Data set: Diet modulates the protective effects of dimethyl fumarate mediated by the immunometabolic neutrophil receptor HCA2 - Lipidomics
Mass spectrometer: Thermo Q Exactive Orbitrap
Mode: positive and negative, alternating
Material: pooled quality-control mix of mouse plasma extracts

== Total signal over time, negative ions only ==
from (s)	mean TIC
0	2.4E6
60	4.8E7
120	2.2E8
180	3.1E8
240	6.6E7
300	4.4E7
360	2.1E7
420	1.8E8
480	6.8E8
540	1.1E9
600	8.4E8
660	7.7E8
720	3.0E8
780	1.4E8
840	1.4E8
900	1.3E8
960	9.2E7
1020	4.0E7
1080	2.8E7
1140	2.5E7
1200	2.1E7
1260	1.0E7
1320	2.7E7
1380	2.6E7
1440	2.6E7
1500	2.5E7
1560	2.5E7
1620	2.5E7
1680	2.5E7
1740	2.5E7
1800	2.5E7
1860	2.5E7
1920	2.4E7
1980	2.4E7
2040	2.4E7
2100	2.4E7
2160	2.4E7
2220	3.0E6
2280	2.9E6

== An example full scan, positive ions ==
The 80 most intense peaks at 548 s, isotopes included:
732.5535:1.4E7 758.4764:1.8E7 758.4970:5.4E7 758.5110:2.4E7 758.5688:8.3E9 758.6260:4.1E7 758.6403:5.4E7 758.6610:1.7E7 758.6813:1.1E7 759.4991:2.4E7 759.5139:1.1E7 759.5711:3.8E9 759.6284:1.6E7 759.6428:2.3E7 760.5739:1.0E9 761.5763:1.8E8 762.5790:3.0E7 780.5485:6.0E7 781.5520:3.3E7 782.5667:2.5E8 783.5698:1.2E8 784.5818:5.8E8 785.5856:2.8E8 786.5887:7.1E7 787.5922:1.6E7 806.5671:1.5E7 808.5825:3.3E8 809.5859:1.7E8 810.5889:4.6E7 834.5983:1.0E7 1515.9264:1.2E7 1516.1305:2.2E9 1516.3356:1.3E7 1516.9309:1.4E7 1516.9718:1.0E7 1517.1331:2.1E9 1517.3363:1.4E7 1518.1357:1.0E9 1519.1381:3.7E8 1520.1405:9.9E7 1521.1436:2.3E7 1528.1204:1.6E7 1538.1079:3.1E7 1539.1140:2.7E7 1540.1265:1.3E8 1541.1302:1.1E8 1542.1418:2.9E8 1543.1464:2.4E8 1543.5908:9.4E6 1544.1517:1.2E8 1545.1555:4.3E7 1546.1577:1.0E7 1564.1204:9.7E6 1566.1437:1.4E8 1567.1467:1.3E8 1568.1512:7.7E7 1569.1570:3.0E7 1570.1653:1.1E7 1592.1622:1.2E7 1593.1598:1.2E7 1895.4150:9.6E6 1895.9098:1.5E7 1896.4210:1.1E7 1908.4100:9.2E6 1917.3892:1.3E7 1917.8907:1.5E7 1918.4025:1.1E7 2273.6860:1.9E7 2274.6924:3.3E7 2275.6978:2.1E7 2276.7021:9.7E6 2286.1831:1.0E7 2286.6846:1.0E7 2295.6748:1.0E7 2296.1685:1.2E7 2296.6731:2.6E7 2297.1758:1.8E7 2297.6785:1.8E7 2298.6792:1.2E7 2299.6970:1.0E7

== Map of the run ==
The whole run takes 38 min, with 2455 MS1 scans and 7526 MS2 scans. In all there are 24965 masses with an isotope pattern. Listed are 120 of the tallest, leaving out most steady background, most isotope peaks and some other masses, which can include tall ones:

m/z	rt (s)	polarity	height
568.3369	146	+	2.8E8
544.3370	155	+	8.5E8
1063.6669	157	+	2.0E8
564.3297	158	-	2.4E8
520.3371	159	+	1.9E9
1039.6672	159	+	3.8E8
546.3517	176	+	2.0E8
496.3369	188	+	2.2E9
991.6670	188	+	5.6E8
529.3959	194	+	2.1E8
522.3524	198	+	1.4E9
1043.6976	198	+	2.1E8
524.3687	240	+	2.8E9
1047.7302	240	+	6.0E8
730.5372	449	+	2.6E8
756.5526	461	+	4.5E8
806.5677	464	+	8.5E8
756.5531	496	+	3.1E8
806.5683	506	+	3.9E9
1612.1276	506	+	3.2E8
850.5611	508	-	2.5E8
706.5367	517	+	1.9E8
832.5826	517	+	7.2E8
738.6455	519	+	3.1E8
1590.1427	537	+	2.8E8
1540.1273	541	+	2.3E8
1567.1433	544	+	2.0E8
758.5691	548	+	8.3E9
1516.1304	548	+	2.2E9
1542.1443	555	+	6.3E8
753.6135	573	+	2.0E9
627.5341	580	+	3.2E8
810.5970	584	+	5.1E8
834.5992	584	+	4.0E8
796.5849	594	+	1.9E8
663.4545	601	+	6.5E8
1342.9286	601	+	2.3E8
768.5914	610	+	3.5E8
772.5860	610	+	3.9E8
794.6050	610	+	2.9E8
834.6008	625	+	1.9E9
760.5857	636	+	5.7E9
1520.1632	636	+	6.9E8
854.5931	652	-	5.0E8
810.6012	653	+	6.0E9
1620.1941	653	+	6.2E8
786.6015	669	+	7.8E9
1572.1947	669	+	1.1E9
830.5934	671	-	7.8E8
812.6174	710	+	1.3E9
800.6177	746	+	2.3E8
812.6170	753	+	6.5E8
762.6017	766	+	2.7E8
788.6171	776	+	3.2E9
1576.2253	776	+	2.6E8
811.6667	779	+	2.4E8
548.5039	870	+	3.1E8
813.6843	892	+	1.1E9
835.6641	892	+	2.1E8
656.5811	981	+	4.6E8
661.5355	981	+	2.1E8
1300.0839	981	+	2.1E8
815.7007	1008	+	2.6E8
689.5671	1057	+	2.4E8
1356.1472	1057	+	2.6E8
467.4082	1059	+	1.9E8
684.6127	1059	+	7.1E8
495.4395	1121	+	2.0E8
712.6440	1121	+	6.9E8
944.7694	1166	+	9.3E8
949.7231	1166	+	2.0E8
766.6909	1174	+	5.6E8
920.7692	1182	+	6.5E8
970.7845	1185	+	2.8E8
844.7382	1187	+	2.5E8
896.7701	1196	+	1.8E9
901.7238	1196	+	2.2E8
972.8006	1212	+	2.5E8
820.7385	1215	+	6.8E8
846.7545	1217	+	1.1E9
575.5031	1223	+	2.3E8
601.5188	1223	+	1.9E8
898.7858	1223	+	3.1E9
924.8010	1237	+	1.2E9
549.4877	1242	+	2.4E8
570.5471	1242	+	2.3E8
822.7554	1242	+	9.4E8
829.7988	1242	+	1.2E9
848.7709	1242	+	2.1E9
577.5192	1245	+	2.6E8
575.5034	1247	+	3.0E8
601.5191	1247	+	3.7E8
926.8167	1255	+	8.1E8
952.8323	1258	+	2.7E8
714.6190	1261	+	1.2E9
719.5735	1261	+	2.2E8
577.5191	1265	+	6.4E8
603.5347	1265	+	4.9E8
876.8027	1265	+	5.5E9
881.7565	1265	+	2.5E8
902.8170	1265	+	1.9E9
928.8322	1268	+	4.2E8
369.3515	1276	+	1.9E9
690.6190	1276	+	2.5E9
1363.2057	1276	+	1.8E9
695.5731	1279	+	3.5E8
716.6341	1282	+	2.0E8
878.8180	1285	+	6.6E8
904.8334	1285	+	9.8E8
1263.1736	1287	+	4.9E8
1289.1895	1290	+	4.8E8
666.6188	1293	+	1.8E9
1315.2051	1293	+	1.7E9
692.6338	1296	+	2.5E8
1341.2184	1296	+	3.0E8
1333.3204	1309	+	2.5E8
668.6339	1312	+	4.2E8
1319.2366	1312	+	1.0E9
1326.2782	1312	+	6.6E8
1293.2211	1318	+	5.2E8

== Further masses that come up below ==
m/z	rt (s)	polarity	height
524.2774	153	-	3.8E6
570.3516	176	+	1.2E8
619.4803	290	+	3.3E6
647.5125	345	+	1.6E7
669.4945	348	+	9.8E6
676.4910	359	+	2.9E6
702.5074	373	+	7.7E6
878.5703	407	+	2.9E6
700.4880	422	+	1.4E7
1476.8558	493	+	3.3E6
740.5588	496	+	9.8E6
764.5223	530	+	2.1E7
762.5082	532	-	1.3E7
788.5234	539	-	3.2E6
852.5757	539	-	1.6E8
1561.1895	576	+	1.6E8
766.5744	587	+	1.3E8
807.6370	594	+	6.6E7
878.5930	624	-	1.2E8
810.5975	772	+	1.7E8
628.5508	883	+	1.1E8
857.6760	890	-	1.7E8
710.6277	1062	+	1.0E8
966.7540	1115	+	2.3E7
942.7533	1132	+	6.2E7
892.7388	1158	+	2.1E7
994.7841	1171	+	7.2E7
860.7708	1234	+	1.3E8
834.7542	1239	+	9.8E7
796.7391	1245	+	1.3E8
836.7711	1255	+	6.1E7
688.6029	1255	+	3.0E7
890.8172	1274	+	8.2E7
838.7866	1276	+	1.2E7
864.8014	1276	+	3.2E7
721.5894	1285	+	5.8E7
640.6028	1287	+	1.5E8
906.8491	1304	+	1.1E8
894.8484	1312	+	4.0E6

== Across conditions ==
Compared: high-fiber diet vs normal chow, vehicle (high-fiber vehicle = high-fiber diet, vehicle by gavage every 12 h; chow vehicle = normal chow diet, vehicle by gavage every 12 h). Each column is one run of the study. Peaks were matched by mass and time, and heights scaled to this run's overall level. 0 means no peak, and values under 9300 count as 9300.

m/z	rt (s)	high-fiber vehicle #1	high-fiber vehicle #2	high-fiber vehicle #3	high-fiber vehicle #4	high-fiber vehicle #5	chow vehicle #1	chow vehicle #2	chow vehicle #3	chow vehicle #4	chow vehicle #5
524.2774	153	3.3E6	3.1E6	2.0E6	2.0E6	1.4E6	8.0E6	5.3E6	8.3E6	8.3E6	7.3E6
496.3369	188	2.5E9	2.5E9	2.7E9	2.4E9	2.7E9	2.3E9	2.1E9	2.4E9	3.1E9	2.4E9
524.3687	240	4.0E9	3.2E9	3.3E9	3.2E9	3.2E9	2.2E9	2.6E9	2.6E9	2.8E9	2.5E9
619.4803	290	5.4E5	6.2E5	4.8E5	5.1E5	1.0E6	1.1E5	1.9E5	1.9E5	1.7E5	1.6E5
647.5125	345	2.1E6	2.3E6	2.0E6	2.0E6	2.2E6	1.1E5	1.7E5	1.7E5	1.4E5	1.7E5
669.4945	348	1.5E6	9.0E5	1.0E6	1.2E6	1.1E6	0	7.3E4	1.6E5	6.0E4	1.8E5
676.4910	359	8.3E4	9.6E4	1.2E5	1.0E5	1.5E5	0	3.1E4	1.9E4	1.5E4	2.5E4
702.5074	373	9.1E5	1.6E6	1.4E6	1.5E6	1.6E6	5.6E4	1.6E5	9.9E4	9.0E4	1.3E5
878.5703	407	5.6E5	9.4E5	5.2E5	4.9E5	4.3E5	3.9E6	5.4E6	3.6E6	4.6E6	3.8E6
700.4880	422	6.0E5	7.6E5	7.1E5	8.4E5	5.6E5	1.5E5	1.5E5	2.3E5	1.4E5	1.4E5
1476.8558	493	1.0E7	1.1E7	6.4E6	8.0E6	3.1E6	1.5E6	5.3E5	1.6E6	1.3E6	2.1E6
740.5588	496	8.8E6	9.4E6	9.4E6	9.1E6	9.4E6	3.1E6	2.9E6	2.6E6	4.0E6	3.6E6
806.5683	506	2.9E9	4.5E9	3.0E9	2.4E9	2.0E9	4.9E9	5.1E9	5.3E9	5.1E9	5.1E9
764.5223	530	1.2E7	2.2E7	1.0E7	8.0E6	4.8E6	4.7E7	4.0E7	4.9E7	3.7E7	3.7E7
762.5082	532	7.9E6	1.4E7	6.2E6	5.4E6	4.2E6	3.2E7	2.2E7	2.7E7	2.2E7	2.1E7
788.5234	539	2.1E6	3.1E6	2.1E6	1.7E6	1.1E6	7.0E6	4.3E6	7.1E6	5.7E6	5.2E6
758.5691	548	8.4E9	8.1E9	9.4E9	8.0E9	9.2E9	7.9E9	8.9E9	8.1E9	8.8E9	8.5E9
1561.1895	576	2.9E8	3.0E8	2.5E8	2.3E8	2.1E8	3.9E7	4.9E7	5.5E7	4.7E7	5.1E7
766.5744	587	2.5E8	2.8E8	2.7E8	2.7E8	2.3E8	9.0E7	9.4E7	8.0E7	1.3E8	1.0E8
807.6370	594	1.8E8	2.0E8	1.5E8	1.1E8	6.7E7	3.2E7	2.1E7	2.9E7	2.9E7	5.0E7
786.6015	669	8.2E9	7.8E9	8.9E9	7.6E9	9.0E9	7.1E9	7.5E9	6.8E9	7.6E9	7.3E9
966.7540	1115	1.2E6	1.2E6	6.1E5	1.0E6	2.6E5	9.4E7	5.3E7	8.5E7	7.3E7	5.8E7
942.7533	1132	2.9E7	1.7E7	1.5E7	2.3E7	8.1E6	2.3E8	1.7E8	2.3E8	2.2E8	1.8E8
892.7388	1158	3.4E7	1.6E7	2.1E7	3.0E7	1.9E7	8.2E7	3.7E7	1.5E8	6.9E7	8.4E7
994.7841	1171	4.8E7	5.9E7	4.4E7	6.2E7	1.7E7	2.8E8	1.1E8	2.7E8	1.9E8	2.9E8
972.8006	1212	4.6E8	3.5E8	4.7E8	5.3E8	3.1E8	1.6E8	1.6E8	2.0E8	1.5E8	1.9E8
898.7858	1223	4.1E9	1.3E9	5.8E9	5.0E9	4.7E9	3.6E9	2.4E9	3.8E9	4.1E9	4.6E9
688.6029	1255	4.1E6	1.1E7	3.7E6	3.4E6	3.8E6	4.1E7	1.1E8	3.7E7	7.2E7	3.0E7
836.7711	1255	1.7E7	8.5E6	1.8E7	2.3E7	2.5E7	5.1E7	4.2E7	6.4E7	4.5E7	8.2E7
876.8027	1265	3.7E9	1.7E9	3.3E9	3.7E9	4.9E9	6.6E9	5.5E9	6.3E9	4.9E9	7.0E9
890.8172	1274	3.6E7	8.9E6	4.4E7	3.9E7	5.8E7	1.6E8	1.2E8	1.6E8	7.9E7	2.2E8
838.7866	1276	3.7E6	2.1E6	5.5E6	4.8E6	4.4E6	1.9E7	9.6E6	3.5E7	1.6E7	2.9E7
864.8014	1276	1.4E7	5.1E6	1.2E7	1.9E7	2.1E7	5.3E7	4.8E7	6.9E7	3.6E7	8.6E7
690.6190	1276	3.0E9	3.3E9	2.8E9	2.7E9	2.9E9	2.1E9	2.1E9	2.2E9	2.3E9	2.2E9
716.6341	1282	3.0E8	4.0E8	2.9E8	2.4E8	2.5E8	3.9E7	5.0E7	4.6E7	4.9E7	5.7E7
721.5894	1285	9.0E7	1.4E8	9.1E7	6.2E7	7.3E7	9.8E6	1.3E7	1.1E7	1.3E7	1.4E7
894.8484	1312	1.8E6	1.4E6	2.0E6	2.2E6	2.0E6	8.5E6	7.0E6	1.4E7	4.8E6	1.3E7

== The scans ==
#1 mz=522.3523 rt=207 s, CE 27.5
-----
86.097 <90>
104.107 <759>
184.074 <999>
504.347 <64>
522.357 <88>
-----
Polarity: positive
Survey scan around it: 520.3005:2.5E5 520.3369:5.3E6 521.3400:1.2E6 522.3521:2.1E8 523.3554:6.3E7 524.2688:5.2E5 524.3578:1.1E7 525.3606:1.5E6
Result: Level 3: LPC 18:1 | C26H52NO7P | [M+H]+.
Annotated peaks: 86.097 C5H12N+; 104.107 C5H14NO+; 184.074 C5H15NO4P+; 504.347 C26H51NO6P+ loss of H2O; 522.357 C26H53NO7P+ (precursor)

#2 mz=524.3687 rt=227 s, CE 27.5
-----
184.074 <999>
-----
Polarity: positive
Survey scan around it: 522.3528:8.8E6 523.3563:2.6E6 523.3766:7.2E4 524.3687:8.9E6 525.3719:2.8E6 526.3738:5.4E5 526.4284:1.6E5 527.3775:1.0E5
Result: [M+H]+ of LPC 18:0, C26H54NO7P (rule-based lipid annotation).
Annotated peaks: 184.074 C5H15NO4P+

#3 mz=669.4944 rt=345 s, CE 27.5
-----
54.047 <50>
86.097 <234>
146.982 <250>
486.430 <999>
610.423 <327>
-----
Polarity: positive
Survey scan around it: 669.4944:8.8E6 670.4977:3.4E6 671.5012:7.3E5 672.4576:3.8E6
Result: A weak lead: SM 30:1;O2, C35H71N2O6P, [M+Na]+.
Annotated peaks: 86.097 C5H12N+; 146.982 C2H5NaO4P+; 610.423 C32H62NNaO6P+ loss of C3H9N

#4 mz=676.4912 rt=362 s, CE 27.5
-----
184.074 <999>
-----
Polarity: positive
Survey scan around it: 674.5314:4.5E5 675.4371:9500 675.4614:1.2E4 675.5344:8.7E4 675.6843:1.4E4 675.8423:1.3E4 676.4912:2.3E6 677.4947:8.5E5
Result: [M+H]+ of PC 28:1, C36H70NO8P.
Annotated peaks: 184.074 C5H15NO4P+

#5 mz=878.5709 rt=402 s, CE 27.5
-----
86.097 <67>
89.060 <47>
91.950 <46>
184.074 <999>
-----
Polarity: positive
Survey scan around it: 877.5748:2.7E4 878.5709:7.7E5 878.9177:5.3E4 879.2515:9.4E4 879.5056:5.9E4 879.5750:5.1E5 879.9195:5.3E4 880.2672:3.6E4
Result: PC 44:12, C52H80NO8P, [M+H]+; phosphatidylcholine by its class-specific fragments.
Annotated peaks: 86.097 C5H12N+; 184.074 C5H15NO4P+

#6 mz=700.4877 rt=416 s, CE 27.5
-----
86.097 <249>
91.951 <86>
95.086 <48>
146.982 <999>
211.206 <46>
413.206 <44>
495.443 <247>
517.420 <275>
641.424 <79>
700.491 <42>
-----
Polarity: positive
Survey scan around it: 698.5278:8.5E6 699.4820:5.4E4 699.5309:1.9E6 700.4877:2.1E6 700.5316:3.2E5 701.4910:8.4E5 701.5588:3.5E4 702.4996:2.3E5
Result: Lipid PC 28:0 (C36H72NO8P, [M+Na]+), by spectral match.
Annotated peaks: 86.097 C5H12N+; 95.086 C7H11+; 146.982 C2H5NaO4P+; 211.206 C14H27O+; 413.206 C19H35NaO6P+; 700.491 C36H72NNaO8P+ (precursor)

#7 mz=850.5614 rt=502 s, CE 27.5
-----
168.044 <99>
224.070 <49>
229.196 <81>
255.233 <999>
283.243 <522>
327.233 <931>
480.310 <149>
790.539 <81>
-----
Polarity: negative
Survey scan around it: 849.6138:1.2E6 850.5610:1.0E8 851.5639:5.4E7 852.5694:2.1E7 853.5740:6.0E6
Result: The fragments point to phosphatidylcholine: PC 16:0_22:6, C46H80NO8P, [M+HCOO]-.
Annotated peaks: 168.044 C4H11NO4P-; 224.070 C7H15NO5P-; 229.196 C17H25-; 255.233 C16H31O2-; 283.243 C21H31-; 480.310 C23H47NO7P-; 790.539 C45H77NO8P- loss of C2H4O2

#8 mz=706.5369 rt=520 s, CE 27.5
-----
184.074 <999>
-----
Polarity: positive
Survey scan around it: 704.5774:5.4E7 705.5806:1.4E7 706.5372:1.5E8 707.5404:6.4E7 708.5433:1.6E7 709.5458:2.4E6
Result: [M+H]+ of PC 30:0, C38H76NO8P.
Annotated peaks: 184.074 C5H15NO4P+

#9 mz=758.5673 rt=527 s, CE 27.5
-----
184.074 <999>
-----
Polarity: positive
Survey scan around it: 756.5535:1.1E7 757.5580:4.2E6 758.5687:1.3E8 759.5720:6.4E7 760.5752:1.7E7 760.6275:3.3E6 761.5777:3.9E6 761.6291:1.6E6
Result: [M+H]+ of PC 34:2, C42H80NO8P.
Annotated peaks: 184.074 C5H15NO4P+

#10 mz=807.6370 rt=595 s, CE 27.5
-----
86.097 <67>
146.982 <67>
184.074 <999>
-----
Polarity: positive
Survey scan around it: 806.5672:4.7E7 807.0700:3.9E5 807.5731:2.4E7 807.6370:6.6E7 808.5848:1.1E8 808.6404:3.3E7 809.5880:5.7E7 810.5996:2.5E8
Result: A weak lead: SM 42:5;O2, C47H87N2O6P, [M+H]+.
Annotated peaks: 86.097 C5H12N+; 184.074 C5H15NO4P+

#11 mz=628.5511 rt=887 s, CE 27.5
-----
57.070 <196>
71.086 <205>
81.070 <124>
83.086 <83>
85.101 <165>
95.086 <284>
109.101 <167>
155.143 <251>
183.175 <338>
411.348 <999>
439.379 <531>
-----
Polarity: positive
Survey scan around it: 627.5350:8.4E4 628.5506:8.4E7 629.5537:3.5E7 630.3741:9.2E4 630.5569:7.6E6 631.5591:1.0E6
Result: [M+NH4]+ of TG 34:0, C37H70O6 (rule-based lipid annotation).
Annotated peaks: 57.070 C4H9+; 71.086 C5H11+; 81.070 C6H9+; 83.086 C6H11+; 85.101 C6H13+; 95.086 C7H11+; 109.101 C8H13+; 155.143 C10H19O+; 183.175 C12H23O+; 411.348 C25H47O4+; 439.379 C27H51O4+

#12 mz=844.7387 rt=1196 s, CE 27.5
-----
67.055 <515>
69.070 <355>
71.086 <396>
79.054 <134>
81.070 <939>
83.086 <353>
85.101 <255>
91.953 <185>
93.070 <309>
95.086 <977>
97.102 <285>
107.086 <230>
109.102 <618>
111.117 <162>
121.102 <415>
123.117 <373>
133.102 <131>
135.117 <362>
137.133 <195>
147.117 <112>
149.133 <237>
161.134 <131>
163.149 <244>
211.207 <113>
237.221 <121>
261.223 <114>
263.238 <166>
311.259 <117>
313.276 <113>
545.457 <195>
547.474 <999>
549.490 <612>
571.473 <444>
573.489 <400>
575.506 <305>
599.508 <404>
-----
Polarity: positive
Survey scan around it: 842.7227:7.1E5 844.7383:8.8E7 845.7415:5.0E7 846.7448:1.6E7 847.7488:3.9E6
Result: Level 3: TG 50:4 | C53H94O6 | [M+NH4]+.
Annotated peaks: 67.055 C5H7+; 69.070 C5H9+; 71.086 C5H11+; 79.054 C6H7+; 81.070 C6H9+; 83.086 C6H11+; 85.101 C6H13+; 93.070 C7H9+; 95.086 C7H11+; 97.102 C7H13+; 107.086 C8H11+; 109.102 C8H13+; 111.117 C8H15+; 121.102 C9H13+; 123.117 C9H15+; 133.102 C10H13+; 135.117 C10H15+; 137.133 C10H17+; 147.117 C11H15+; 149.133 C11H17+; 161.134 C12H17+; 163.149 C12H19+; 211.207 C14H27O+; 237.221 C16H29O+; 261.223 C18H29O+; 263.238 C18H31O+; 311.259 C19H35O3+; 313.276 C19H37O3+; 545.457 C35H61O4+; 547.474 C35H63O4+; 549.490 C35H65O4+; 571.473 C37H63O4+; 573.489 C37H65O4+; 575.506 C37H67O4+; 599.508 C39H67O4+

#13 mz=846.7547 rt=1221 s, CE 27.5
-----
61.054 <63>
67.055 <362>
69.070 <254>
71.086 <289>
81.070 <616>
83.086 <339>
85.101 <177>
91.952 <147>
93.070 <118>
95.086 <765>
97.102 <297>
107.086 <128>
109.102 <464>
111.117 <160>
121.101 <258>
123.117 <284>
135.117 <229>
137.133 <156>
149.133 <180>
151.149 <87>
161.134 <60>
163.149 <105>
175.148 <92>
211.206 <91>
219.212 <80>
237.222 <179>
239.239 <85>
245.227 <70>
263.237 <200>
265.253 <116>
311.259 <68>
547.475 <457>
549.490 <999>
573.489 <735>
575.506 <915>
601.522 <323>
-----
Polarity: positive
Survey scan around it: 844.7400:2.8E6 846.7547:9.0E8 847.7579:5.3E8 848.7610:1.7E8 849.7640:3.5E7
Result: [M+NH4]+ of TG 50:3, C53H96O6 (rule-based lipid annotation).
Annotated peaks: 67.055 C5H7+; 69.070 C5H9+; 71.086 C5H11+; 81.070 C6H9+; 83.086 C6H11+; 85.101 C6H13+; 93.070 C7H9+; 95.086 C7H11+; 97.102 C7H13+; 107.086 C8H11+; 109.102 C8H13+; 111.117 C8H15+; 121.101 C9H13+; 123.117 C9H15+; 135.117 C10H15+; 137.133 C10H17+; 149.133 C11H17+; 151.149 C11H19+; 161.134 C12H17+; 163.149 C12H19+; 175.148 C13H19+; 211.206 C14H27O+; 219.212 C16H27+; 237.222 C16H29O+; 239.239 C16H31O+; 245.227 C18H29+; 263.237 C18H31O+; 265.253 C18H33O+; 311.259 C19H35O3+; 547.475 C35H63O4+; 549.490 C35H65O4+; 573.489 C37H65O4+; 575.506 C37H67O4+; 601.522 C39H69O4+

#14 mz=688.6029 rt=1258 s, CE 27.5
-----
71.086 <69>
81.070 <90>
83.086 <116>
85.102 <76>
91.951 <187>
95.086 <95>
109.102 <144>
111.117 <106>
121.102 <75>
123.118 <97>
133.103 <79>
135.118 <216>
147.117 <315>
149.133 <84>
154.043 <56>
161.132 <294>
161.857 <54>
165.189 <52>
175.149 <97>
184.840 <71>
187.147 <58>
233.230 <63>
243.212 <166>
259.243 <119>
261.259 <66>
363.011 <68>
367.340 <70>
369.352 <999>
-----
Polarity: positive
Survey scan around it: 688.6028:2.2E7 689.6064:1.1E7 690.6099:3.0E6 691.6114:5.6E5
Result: Fragments are those of a cholesteryl ester. Mass fits CE 20:5, C47H74O2, as [M+NH4]+. Double-bond position and branching are not determined.
Annotated peaks: 71.086 C5H11+; 81.070 C6H9+; 83.086 C6H11+; 85.102 C6H13+; 95.086 C7H11+; 109.102 C8H13+; 111.117 C8H15+; 121.102 C9H13+; 123.118 C9H15+; 133.103 C10H13+; 135.118 C10H15+; 147.117 C11H15+; 149.133 C11H17+; 161.132 C12H17+; 175.149 C13H19+; 243.212 C18H27+; 259.243 C19H31+; 261.259 C19H33+; 369.352 C27H45+

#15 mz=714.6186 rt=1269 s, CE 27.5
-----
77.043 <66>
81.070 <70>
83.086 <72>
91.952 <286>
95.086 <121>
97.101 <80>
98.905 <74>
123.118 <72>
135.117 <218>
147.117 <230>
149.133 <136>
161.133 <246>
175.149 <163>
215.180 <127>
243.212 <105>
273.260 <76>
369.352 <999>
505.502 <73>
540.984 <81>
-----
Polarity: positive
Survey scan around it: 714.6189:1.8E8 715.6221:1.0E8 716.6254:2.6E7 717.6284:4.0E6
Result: cholesteryl ester; CE 22:6; C49H76O2; [M+NH4]+.
Annotated peaks: 81.070 C6H9+; 83.086 C6H11+; 95.086 C7H11+; 97.101 C7H13+; 123.118 C9H15+; 135.117 C10H15+; 147.117 C11H15+; 149.133 C11H17+; 161.133 C12H17+; 175.149 C13H19+; 215.180 C16H23+; 243.212 C18H27+; 273.260 C20H33+; 369.352 C27H45+; 505.502 C34H65O2+

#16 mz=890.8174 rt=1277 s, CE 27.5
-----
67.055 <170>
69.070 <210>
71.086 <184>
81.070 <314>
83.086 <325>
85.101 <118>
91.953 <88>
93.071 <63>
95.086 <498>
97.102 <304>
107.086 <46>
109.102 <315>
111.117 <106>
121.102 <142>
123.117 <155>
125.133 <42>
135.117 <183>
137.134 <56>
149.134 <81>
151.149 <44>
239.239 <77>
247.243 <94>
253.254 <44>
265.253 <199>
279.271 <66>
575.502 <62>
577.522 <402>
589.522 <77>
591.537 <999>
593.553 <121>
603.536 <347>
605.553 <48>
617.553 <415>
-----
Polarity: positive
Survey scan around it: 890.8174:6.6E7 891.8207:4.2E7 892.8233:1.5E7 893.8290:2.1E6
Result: triacylglycerol; TG 53:2; C56H104O6; [M+NH4]+.
Annotated peaks: 67.055 C5H7+; 69.070 C5H9+; 71.086 C5H11+; 81.070 C6H9+; 83.086 C6H11+; 85.101 C6H13+; 93.071 C7H9+; 95.086 C7H11+; 97.102 C7H13+; 107.086 C8H11+; 109.102 C8H13+; 111.117 C8H15+; 121.102 C9H13+; 123.117 C9H15+; 125.133 C9H17+; 135.117 C10H15+; 137.134 C10H17+; 149.134 C11H17+; 151.149 C11H19+; 239.239 C16H31O+; 247.243 C18H31+; 253.254 C17H33O+; 265.253 C18H33O+; 279.271 C19H35O+; 575.502 C37H67O4+; 577.522 C37H69O4+; 589.522 C38H69O4+; 591.537 C38H71O4+; 593.553 C38H73O4+; 603.536 C39H71O4+; 605.553 C39H73O4+; 617.553 C40H73O4+

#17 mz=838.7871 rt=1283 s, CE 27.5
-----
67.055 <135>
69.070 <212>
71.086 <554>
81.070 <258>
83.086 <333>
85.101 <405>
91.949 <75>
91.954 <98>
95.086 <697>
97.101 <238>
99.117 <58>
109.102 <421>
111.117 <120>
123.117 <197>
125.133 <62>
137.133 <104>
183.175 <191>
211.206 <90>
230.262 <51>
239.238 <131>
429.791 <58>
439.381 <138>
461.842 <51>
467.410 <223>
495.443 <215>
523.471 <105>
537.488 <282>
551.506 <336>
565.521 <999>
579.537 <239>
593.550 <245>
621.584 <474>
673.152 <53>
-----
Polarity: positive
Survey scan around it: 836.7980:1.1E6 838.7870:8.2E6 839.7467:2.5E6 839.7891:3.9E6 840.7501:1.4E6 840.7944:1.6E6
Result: Lipid: TG 49:0 (C52H100O6, [M+NH4]+).
Annotated peaks: 67.055 C5H7+; 69.070 C5H9+; 71.086 C5H11+; 81.070 C6H9+; 83.086 C6H11+; 85.101 C6H13+; 95.086 C7H11+; 97.101 C7H13+; 99.117 C7H15+; 109.102 C8H13+; 111.117 C8H15+; 123.117 C9H15+; 125.133 C9H17+; 137.133 C10H17+; 183.175 C12H23O+; 211.206 C14H27O+; 239.238 C16H31O+; 439.381 C27H51O4+; 467.410 C29H55O4+; 495.443 C31H59O4+; 523.471 C33H63O4+; 537.488 C34H65O4+; 551.506 C35H67O4+; 565.521 C36H69O4+; 579.537 C37H71O4+; 593.550 C38H73O4+; 621.584 C40H77O4+

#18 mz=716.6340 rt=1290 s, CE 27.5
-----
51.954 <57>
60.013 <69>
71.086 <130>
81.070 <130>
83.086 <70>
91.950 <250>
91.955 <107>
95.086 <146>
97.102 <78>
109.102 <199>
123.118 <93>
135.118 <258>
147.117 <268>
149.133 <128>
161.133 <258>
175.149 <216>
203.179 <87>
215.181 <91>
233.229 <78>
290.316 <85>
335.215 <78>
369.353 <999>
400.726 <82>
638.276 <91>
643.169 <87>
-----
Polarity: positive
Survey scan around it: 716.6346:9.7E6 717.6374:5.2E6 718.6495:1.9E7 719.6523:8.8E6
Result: Fragments are those of a cholesteryl ester. Mass fits CE 22:5, C49H78O2, as [M+NH4]+.
Annotated peaks: 71.086 C5H11+; 81.070 C6H9+; 83.086 C6H11+; 95.086 C7H11+; 97.102 C7H13+; 109.102 C8H13+; 123.118 C9H15+; 135.118 C10H15+; 147.117 C11H15+; 149.133 C11H17+; 161.133 C12H17+; 175.149 C13H19+; 203.179 C15H23+; 215.181 C16H23+; 233.229 C17H29+; 369.353 C27H45+

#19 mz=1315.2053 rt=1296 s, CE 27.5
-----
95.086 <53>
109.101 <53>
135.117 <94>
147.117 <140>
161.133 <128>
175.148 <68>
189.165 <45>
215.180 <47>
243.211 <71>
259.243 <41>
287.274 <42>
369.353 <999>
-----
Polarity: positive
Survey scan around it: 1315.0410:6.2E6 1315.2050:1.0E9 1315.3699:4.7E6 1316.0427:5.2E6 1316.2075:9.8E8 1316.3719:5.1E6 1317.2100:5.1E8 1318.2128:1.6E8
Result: [2M+NH4]+ of CE 18:2, C45H76O2. Another ion of the same compound would help confirm this.
Annotated peaks: 95.086 C7H11+; 109.101 C8H13+; 135.117 C10H15+; 147.117 C11H15+; 161.133 C12H17+; 175.148 C13H19+; 189.165 C14H21+; 215.180 C16H23+; 243.211 C18H27+; 259.243 C19H31+; 287.274 C21H35+; 369.353 C27H45+

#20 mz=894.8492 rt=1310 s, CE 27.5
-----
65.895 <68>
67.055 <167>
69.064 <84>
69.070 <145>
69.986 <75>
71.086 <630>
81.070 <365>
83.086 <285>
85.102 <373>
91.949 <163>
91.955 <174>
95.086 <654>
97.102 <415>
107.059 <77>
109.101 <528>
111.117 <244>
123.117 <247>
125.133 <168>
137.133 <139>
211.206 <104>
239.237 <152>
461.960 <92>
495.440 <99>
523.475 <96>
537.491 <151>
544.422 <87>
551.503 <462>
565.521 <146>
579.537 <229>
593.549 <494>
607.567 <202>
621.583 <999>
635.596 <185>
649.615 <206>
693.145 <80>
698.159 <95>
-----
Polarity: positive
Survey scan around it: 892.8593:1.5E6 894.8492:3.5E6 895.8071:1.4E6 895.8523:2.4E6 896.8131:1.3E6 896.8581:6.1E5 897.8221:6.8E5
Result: triacylglycerol; TG 53:0; C56H108O6; [M+NH4]+.
Annotated peaks: 67.055 C5H7+; 69.070 C5H9+; 71.086 C5H11+; 81.070 C6H9+; 83.086 C6H11+; 85.102 C6H13+; 95.086 C7H11+; 97.102 C7H13+; 109.101 C8H13+; 111.117 C8H15+; 123.117 C9H15+; 125.133 C9H17+; 137.133 C10H17+; 211.206 C14H27O+; 239.237 C16H31O+; 495.440 C31H59O4+; 523.475 C33H63O4+; 537.491 C34H65O4+; 551.503 C35H67O4+; 565.521 C36H69O4+; 579.537 C37H71O4+; 593.549 C38H73O4+; 607.567 C39H75O4+; 621.583 C40H77O4+; 635.596 C41H79O4+; 649.615 C42H81O4+

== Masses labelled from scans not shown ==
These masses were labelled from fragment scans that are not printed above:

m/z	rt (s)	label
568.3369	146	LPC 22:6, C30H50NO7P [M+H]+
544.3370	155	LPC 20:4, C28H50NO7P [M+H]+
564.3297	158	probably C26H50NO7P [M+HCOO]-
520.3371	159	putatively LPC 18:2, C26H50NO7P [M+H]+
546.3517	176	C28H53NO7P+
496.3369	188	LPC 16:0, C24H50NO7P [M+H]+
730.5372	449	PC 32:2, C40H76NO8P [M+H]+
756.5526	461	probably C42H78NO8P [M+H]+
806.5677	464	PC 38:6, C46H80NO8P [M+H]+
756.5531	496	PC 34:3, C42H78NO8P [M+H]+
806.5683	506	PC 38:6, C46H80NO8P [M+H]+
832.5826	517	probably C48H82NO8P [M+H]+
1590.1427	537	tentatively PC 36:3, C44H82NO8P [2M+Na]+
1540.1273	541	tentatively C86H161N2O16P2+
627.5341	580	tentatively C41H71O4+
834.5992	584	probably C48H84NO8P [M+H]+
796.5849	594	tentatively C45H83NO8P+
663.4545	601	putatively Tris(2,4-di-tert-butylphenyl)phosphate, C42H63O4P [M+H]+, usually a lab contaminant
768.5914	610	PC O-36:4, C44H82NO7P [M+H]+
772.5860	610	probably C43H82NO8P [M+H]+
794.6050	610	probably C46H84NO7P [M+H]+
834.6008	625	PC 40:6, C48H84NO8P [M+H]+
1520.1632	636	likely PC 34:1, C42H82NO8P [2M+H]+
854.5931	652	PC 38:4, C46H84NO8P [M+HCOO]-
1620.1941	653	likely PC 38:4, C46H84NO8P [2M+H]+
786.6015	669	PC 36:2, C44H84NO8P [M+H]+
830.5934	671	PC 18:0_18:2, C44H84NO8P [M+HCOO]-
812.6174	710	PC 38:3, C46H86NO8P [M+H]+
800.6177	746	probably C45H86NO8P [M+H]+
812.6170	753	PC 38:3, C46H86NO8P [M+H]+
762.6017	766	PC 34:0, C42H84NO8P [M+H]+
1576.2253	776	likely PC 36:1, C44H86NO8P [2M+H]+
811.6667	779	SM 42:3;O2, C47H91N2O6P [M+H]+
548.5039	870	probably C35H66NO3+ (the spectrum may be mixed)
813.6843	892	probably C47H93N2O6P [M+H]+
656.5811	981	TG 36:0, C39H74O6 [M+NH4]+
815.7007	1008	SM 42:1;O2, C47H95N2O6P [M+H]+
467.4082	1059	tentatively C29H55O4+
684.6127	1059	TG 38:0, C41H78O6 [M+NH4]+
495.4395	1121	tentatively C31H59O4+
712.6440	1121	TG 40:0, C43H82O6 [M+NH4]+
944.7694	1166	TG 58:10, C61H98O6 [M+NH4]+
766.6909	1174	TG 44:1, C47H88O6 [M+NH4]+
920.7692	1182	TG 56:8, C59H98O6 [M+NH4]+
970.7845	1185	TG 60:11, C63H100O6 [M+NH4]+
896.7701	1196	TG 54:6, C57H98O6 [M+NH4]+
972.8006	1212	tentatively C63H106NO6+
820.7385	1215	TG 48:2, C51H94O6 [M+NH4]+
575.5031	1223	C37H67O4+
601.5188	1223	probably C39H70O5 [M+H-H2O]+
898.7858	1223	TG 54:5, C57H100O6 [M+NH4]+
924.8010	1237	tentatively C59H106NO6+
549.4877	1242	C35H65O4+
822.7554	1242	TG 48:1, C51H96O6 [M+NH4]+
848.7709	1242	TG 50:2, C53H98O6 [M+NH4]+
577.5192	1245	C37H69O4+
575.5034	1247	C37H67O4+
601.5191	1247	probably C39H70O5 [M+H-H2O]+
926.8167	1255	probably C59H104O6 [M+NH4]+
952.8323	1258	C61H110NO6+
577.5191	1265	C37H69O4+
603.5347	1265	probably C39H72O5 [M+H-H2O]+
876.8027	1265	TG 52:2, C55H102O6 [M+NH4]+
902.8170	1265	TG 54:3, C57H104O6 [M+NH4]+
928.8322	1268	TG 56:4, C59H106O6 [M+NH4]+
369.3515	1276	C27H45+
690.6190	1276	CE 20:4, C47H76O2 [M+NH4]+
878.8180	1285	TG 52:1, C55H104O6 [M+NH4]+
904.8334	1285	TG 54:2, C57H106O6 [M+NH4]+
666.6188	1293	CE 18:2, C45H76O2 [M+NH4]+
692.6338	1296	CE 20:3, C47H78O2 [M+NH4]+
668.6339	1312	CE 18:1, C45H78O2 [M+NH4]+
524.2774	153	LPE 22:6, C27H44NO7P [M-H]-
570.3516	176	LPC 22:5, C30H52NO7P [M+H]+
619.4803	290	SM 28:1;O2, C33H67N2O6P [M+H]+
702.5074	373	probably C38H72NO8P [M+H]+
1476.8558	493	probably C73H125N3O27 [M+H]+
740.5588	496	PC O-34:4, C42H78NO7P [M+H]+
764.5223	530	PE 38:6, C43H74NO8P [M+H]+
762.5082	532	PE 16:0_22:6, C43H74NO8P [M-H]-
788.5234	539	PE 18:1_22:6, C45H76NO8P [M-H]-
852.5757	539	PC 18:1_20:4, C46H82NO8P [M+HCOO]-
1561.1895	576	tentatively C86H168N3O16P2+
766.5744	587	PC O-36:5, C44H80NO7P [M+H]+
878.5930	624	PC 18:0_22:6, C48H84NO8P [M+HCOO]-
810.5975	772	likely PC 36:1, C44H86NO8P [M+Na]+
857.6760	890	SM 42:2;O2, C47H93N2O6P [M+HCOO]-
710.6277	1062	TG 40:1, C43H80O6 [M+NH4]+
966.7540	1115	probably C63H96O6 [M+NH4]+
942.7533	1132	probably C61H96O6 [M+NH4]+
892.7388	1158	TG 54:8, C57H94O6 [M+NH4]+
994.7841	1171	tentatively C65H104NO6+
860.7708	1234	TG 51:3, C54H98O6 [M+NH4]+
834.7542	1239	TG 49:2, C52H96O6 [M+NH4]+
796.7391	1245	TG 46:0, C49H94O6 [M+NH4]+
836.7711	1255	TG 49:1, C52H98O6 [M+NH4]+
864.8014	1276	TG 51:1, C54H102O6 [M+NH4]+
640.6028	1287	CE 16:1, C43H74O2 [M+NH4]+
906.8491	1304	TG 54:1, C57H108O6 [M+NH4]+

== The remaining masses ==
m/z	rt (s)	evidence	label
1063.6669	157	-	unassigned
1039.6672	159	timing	probably [2M+H]+ of the molecule that gives 520.3371 (putatively LPC 18:2)
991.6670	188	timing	probably [2M+H]+ of the molecule that gives 496.3369 (LPC 16:0)
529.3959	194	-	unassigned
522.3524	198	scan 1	LPC 18:1, C26H52NO7P [M+H]+
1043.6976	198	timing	probably [2M+H]+ of the molecule that gives 522.3524 (LPC 18:1)
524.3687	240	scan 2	LPC 18:0, C26H54NO7P [M+H]+
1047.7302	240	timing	probably [2M+H]+ of the molecule that gives 524.3687 (LPC 18:0)
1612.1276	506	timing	probably [2M+H]+ of the molecule that gives 806.5683 (PC 38:6)
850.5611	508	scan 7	PC 16:0_22:6, C46H80NO8P [M+HCOO]-
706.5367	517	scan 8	PC 30:0, C38H76NO8P [M+H]+
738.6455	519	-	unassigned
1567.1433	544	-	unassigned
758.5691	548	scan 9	PC 34:2, C42H80NO8P [M+H]+
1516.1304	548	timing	probably [2M+H]+ of the molecule that gives 758.5691 (PC 34:2)
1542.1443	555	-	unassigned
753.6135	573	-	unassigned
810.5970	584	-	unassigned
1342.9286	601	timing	probably [2M+NH4]+ of the molecule that gives 663.4545 (putatively Tris(2,4-di-tert-butylphenyl)phosphate), usually a lab contaminant
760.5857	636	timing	probably [M+H]+ of the molecule that gives 1520.1632 (likely PC 34:1)
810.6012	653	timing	probably [M+H]+ of the molecule that gives 1620.1941 (likely PC 38:4)
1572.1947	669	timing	probably [2M+H]+ of the molecule that gives 786.6015 (PC 36:2)
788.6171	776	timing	probably [M+H]+ of the molecule that gives 810.5975 (likely PC 36:1)
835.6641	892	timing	probably [M+Na]+ of the molecule that gives 813.6843 (C47H93N2O6P)
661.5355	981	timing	probably [M+Na]+ of the molecule that gives 656.5811 (TG 36:0)
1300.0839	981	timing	probably [2M+Na]+ of the molecule that gives 656.5811 (TG 36:0)
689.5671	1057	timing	probably [M+Na]+ of the molecule that gives 684.6127 (TG 38:0)
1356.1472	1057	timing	probably [2M+Na]+ of the molecule that gives 684.6127 (TG 38:0)
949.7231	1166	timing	probably [M+Na]+ of the molecule that gives 944.7694 (TG 58:10)
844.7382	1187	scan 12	TG 50:4, C53H94O6 [M+NH4]+
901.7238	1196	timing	probably [M+Na]+ of the molecule that gives 896.7701 (TG 54:6)
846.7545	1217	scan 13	TG 50:3, C53H96O6 [M+NH4]+
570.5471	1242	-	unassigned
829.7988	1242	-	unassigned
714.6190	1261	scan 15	CE 22:6, C49H76O2 [M+NH4]+
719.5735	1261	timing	probably [M+Na]+ of the molecule that gives 714.6190 (CE 22:6)
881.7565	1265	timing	probably [M+Na]+ of the molecule that gives 876.8027 (TG 52:2)
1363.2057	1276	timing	probably [2M+NH4]+ of the molecule that gives 690.6190 (CE 20:4)
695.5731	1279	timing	probably [M+Na]+ of the molecule that gives 690.6190 (CE 20:4)
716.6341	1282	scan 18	CE 22:5, C49H78O2 [M+NH4]+
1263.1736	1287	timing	probably [2M+NH4]+ of the molecule that gives 640.6028 (CE 16:1)
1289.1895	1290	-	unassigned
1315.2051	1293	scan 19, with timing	probably [2M+NH4]+ of the molecule that gives 666.6188 (CE 18:2)
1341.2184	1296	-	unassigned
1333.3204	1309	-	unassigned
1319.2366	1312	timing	probably [2M+NH4]+ of the molecule that gives 668.6339 (CE 18:1)
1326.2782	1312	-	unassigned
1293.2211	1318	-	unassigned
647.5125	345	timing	probably [M+H]+ of the molecule that gives 669.4945 (tentatively SM 30:1;O2)
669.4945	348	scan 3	tentatively SM 30:1;O2, C35H71N2O6P [M+Na]+
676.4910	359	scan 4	PC 28:1, C36H70NO8P [M+H]+
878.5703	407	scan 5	PC 44:12, C52H80NO8P [M+H]+
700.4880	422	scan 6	putatively PC 28:0, C36H72NO8P [M+Na]+
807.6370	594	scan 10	tentatively SM 42:5;O2, C47H87N2O6P [M+H]+
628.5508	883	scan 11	TG 34:0, C37H70O6 [M+NH4]+
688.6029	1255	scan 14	CE 20:5, C47H74O2 [M+NH4]+
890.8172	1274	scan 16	TG 53:2, C56H104O6 [M+NH4]+
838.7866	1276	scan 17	TG 49:0, C52H100O6 [M+NH4]+
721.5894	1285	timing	probably [M+Na]+ of the molecule that gives 716.6341 (CE 22:5)
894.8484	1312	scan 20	TG 53:0, C56H108O6 [M+NH4]+

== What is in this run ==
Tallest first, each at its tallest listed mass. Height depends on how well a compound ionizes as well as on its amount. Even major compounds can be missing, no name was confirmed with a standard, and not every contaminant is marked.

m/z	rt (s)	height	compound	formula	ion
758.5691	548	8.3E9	PC 34:2	C42H80NO8P	[M+H]+
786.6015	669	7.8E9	PC 36:2	C44H84NO8P	[M+H]+
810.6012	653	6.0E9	likely PC 38:4	C46H84NO8P	probably [M+H]+
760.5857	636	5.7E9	likely PC 34:1	C42H82NO8P	probably [M+H]+
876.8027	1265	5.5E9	TG 52:2	C55H102O6	[M+NH4]+
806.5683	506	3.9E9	PC 38:6	C46H80NO8P	[M+H]+
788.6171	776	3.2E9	likely PC 36:1	C44H86NO8P	probably [M+H]+
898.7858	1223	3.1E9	TG 54:5	C57H100O6	[M+NH4]+
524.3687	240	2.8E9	LPC 18:0	C26H54NO7P	[M+H]+
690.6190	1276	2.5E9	CE 20:4	C47H76O2	[M+NH4]+
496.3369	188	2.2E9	LPC 16:0	C24H50NO7P	[M+H]+
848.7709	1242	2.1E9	TG 50:2	C53H98O6	[M+NH4]+
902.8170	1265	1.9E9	TG 54:3	C57H104O6	[M+NH4]+
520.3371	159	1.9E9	putatively LPC 18:2	C26H50NO7P	[M+H]+
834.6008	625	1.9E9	PC 40:6	C48H84NO8P	[M+H]+
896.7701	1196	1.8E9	TG 54:6	C57H98O6	[M+NH4]+
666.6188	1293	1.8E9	CE 18:2	C45H76O2	[M+NH4]+
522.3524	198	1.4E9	LPC 18:1	C26H52NO7P	[M+H]+
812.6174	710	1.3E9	PC 38:3	C46H86NO8P	[M+H]+
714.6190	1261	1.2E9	CE 22:6	C49H76O2	[M+NH4]+
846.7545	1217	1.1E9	TG 50:3	C53H96O6	[M+NH4]+
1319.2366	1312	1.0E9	CE 18:1	C45H78O2	probably [2M+NH4]+
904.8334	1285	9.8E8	TG 54:2	C57H106O6	[M+NH4]+
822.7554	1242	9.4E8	TG 48:1	C51H96O6	[M+NH4]+
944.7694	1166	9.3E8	TG 58:10	C61H98O6	[M+NH4]+
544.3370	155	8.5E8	LPC 20:4	C28H50NO7P	[M+H]+
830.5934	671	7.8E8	PC 18:0_18:2	C44H84NO8P	[M+HCOO]-
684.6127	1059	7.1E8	TG 38:0	C41H78O6	[M+NH4]+
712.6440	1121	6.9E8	TG 40:0	C43H82O6	[M+NH4]+
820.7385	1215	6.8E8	TG 48:2	C51H94O6	[M+NH4]+
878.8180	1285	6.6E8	TG 52:1	C55H104O6	[M+NH4]+
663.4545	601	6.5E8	putatively Tris(2,4-di-tert-butylphenyl)phosphate, usually a lab contaminant	C42H63O4P	[M+H]+
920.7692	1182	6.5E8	TG 56:8	C59H98O6	[M+NH4]+
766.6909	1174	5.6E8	TG 44:1	C47H88O6	[M+NH4]+
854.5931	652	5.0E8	PC 38:4	C46H84NO8P	[M+HCOO]-
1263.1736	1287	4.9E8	CE 16:1	C43H74O2	probably [2M+NH4]+
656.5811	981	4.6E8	TG 36:0	C39H74O6	[M+NH4]+
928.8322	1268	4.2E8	TG 56:4	C59H106O6	[M+NH4]+
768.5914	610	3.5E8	PC O-36:4	C44H82NO7P	[M+H]+
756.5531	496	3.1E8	PC 34:3	C42H78NO8P	[M+H]+
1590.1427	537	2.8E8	tentatively PC 36:3	C44H82NO8P	[2M+Na]+
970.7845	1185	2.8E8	TG 60:11	C63H100O6	[M+NH4]+
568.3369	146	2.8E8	LPC 22:6	C30H50NO7P	[M+H]+
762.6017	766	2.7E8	PC 34:0	C42H84NO8P	[M+H]+
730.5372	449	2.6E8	PC 32:2	C40H76NO8P	[M+H]+
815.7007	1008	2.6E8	SM 42:1;O2	C47H95N2O6P	[M+H]+
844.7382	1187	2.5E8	TG 50:4	C53H94O6	[M+NH4]+
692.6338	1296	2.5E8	CE 20:3	C47H78O2	[M+NH4]+
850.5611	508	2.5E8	PC 16:0_22:6	C46H80NO8P	[M+HCOO]-
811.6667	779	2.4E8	SM 42:3;O2	C47H91N2O6P	[M+H]+
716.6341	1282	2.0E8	CE 22:5	C49H78O2	[M+NH4]+
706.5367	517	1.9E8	PC 30:0	C38H76NO8P	[M+H]+
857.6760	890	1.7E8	SM 42:2;O2	C47H93N2O6P	[M+HCOO]-
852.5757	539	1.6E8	PC 18:1_20:4	C46H82NO8P	[M+HCOO]-
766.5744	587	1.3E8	PC O-36:5	C44H80NO7P	[M+H]+
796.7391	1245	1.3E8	TG 46:0	C49H94O6	[M+NH4]+
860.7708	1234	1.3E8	TG 51:3	C54H98O6	[M+NH4]+
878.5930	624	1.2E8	PC 18:0_22:6	C48H84NO8P	[M+HCOO]-
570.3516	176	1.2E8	LPC 22:5	C30H52NO7P	[M+H]+
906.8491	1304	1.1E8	TG 54:1	C57H108O6	[M+NH4]+
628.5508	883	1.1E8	TG 34:0	C37H70O6	[M+NH4]+
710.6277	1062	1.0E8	TG 40:1	C43H80O6	[M+NH4]+
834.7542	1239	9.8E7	TG 49:2	C52H96O6	[M+NH4]+

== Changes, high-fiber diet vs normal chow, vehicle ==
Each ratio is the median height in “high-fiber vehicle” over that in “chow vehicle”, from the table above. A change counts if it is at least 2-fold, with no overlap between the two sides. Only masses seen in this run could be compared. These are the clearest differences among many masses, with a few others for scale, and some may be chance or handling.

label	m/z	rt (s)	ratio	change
probably C38H72NO8P [M+H]+	702.5074	373	15	more in high-fiber vehicle
tentatively SM 30:1;O2, C35H71N2O6P [M+Na]+	669.4945	348	15	more in high-fiber vehicle
probably [M+H]+ of the molecule that gives 669.4945 (tentatively SM 30:1;O2)	647.5125	345	12	more in high-fiber vehicle
probably [M+Na]+ of the molecule that gives 716.6341 (CE 22:5)	721.5894	1285	6.9	more in high-fiber vehicle
CE 22:5, C49H78O2 [M+NH4]+	716.6341	1282	5.9	more in high-fiber vehicle
probably C73H125N3O27 [M+H]+	1476.8558	493	5.3	more in high-fiber vehicle
PC 28:1, C36H70NO8P [M+H]+	676.4910	359	5.3	more in high-fiber vehicle
tentatively SM 42:5;O2, C47H87N2O6P [M+H]+	807.6370	594	5.2	more in high-fiber vehicle
tentatively C86H168N3O16P2+	1561.1895	576	5.1	more in high-fiber vehicle
putatively PC 28:0, C36H72NO8P [M+Na]+	700.4880	422	4.7	more in high-fiber vehicle
SM 28:1;O2, C33H67N2O6P [M+H]+	619.4803	290	3.2	more in high-fiber vehicle
PC O-34:4, C42H78NO7P [M+H]+	740.5588	496	3	more in high-fiber vehicle
tentatively C63H106NO6+	972.8006	1212	2.9	more in high-fiber vehicle
PC O-36:5, C44H80NO7P [M+H]+	766.5744	587	2.9	more in high-fiber vehicle
CE 20:4, C47H76O2 [M+NH4]+	690.6190	1276	1.3	not clearly different
TG 54:5, C57H100O6 [M+NH4]+	898.7858	1223	1.2	not clearly different
LPC 18:0, C26H54NO7P [M+H]+	524.3687	240	1.2	not clearly different
PC 36:2, C44H84NO8P [M+H]+	786.6015	669	1.1	not clearly different
LPC 16:0, C24H50NO7P [M+H]+	496.3369	188	1	not clearly different
PC 34:2, C42H80NO8P [M+H]+	758.5691	548	0.99	not clearly different
TG 52:2, C55H102O6 [M+NH4]+	876.8027	1265	0.59	not clearly different
PC 38:6, C46H80NO8P [M+H]+	806.5683	506	0.57	not clearly different
PE 18:1_22:6, C45H76NO8P [M-H]-	788.5234	539	0.37	less in high-fiber vehicle
TG 49:1, C52H98O6 [M+NH4]+	836.7711	1255	0.35	less in high-fiber vehicle
PE 16:0_22:6, C43H74NO8P [M-H]-	762.5082	532	0.28	less in high-fiber vehicle
TG 51:1, C54H102O6 [M+NH4]+	864.8014	1276	0.26	less in high-fiber vehicle
TG 54:8, C57H94O6 [M+NH4]+	892.7388	1158	0.26	less in high-fiber vehicle
PE 38:6, C43H74NO8P [M+H]+	764.5223	530	0.25	less in high-fiber vehicle
LPE 22:6, C27H44NO7P [M-H]-	524.2774	153	0.25	less in high-fiber vehicle
TG 53:2, C56H104O6 [M+NH4]+	890.8172	1274	0.24	less in high-fiber vehicle
TG 53:0, C56H108O6 [M+NH4]+	894.8484	1312	0.24	less in high-fiber vehicle
TG 49:0, C52H100O6 [M+NH4]+	838.7866	1276	0.23	less in high-fiber vehicle
tentatively C65H104NO6+	994.7841	1171	0.18	less in high-fiber vehicle
PC 44:12, C52H80NO8P [M+H]+	878.5703	407	0.13	less in high-fiber vehicle
CE 20:5, C47H74O2 [M+NH4]+	688.6029	1255	0.093	less in high-fiber vehicle
probably C61H96O6 [M+NH4]+	942.7533	1132	0.077	less in high-fiber vehicle
probably C63H96O6 [M+NH4]+	966.7540	1115	0.014	less in high-fiber vehicle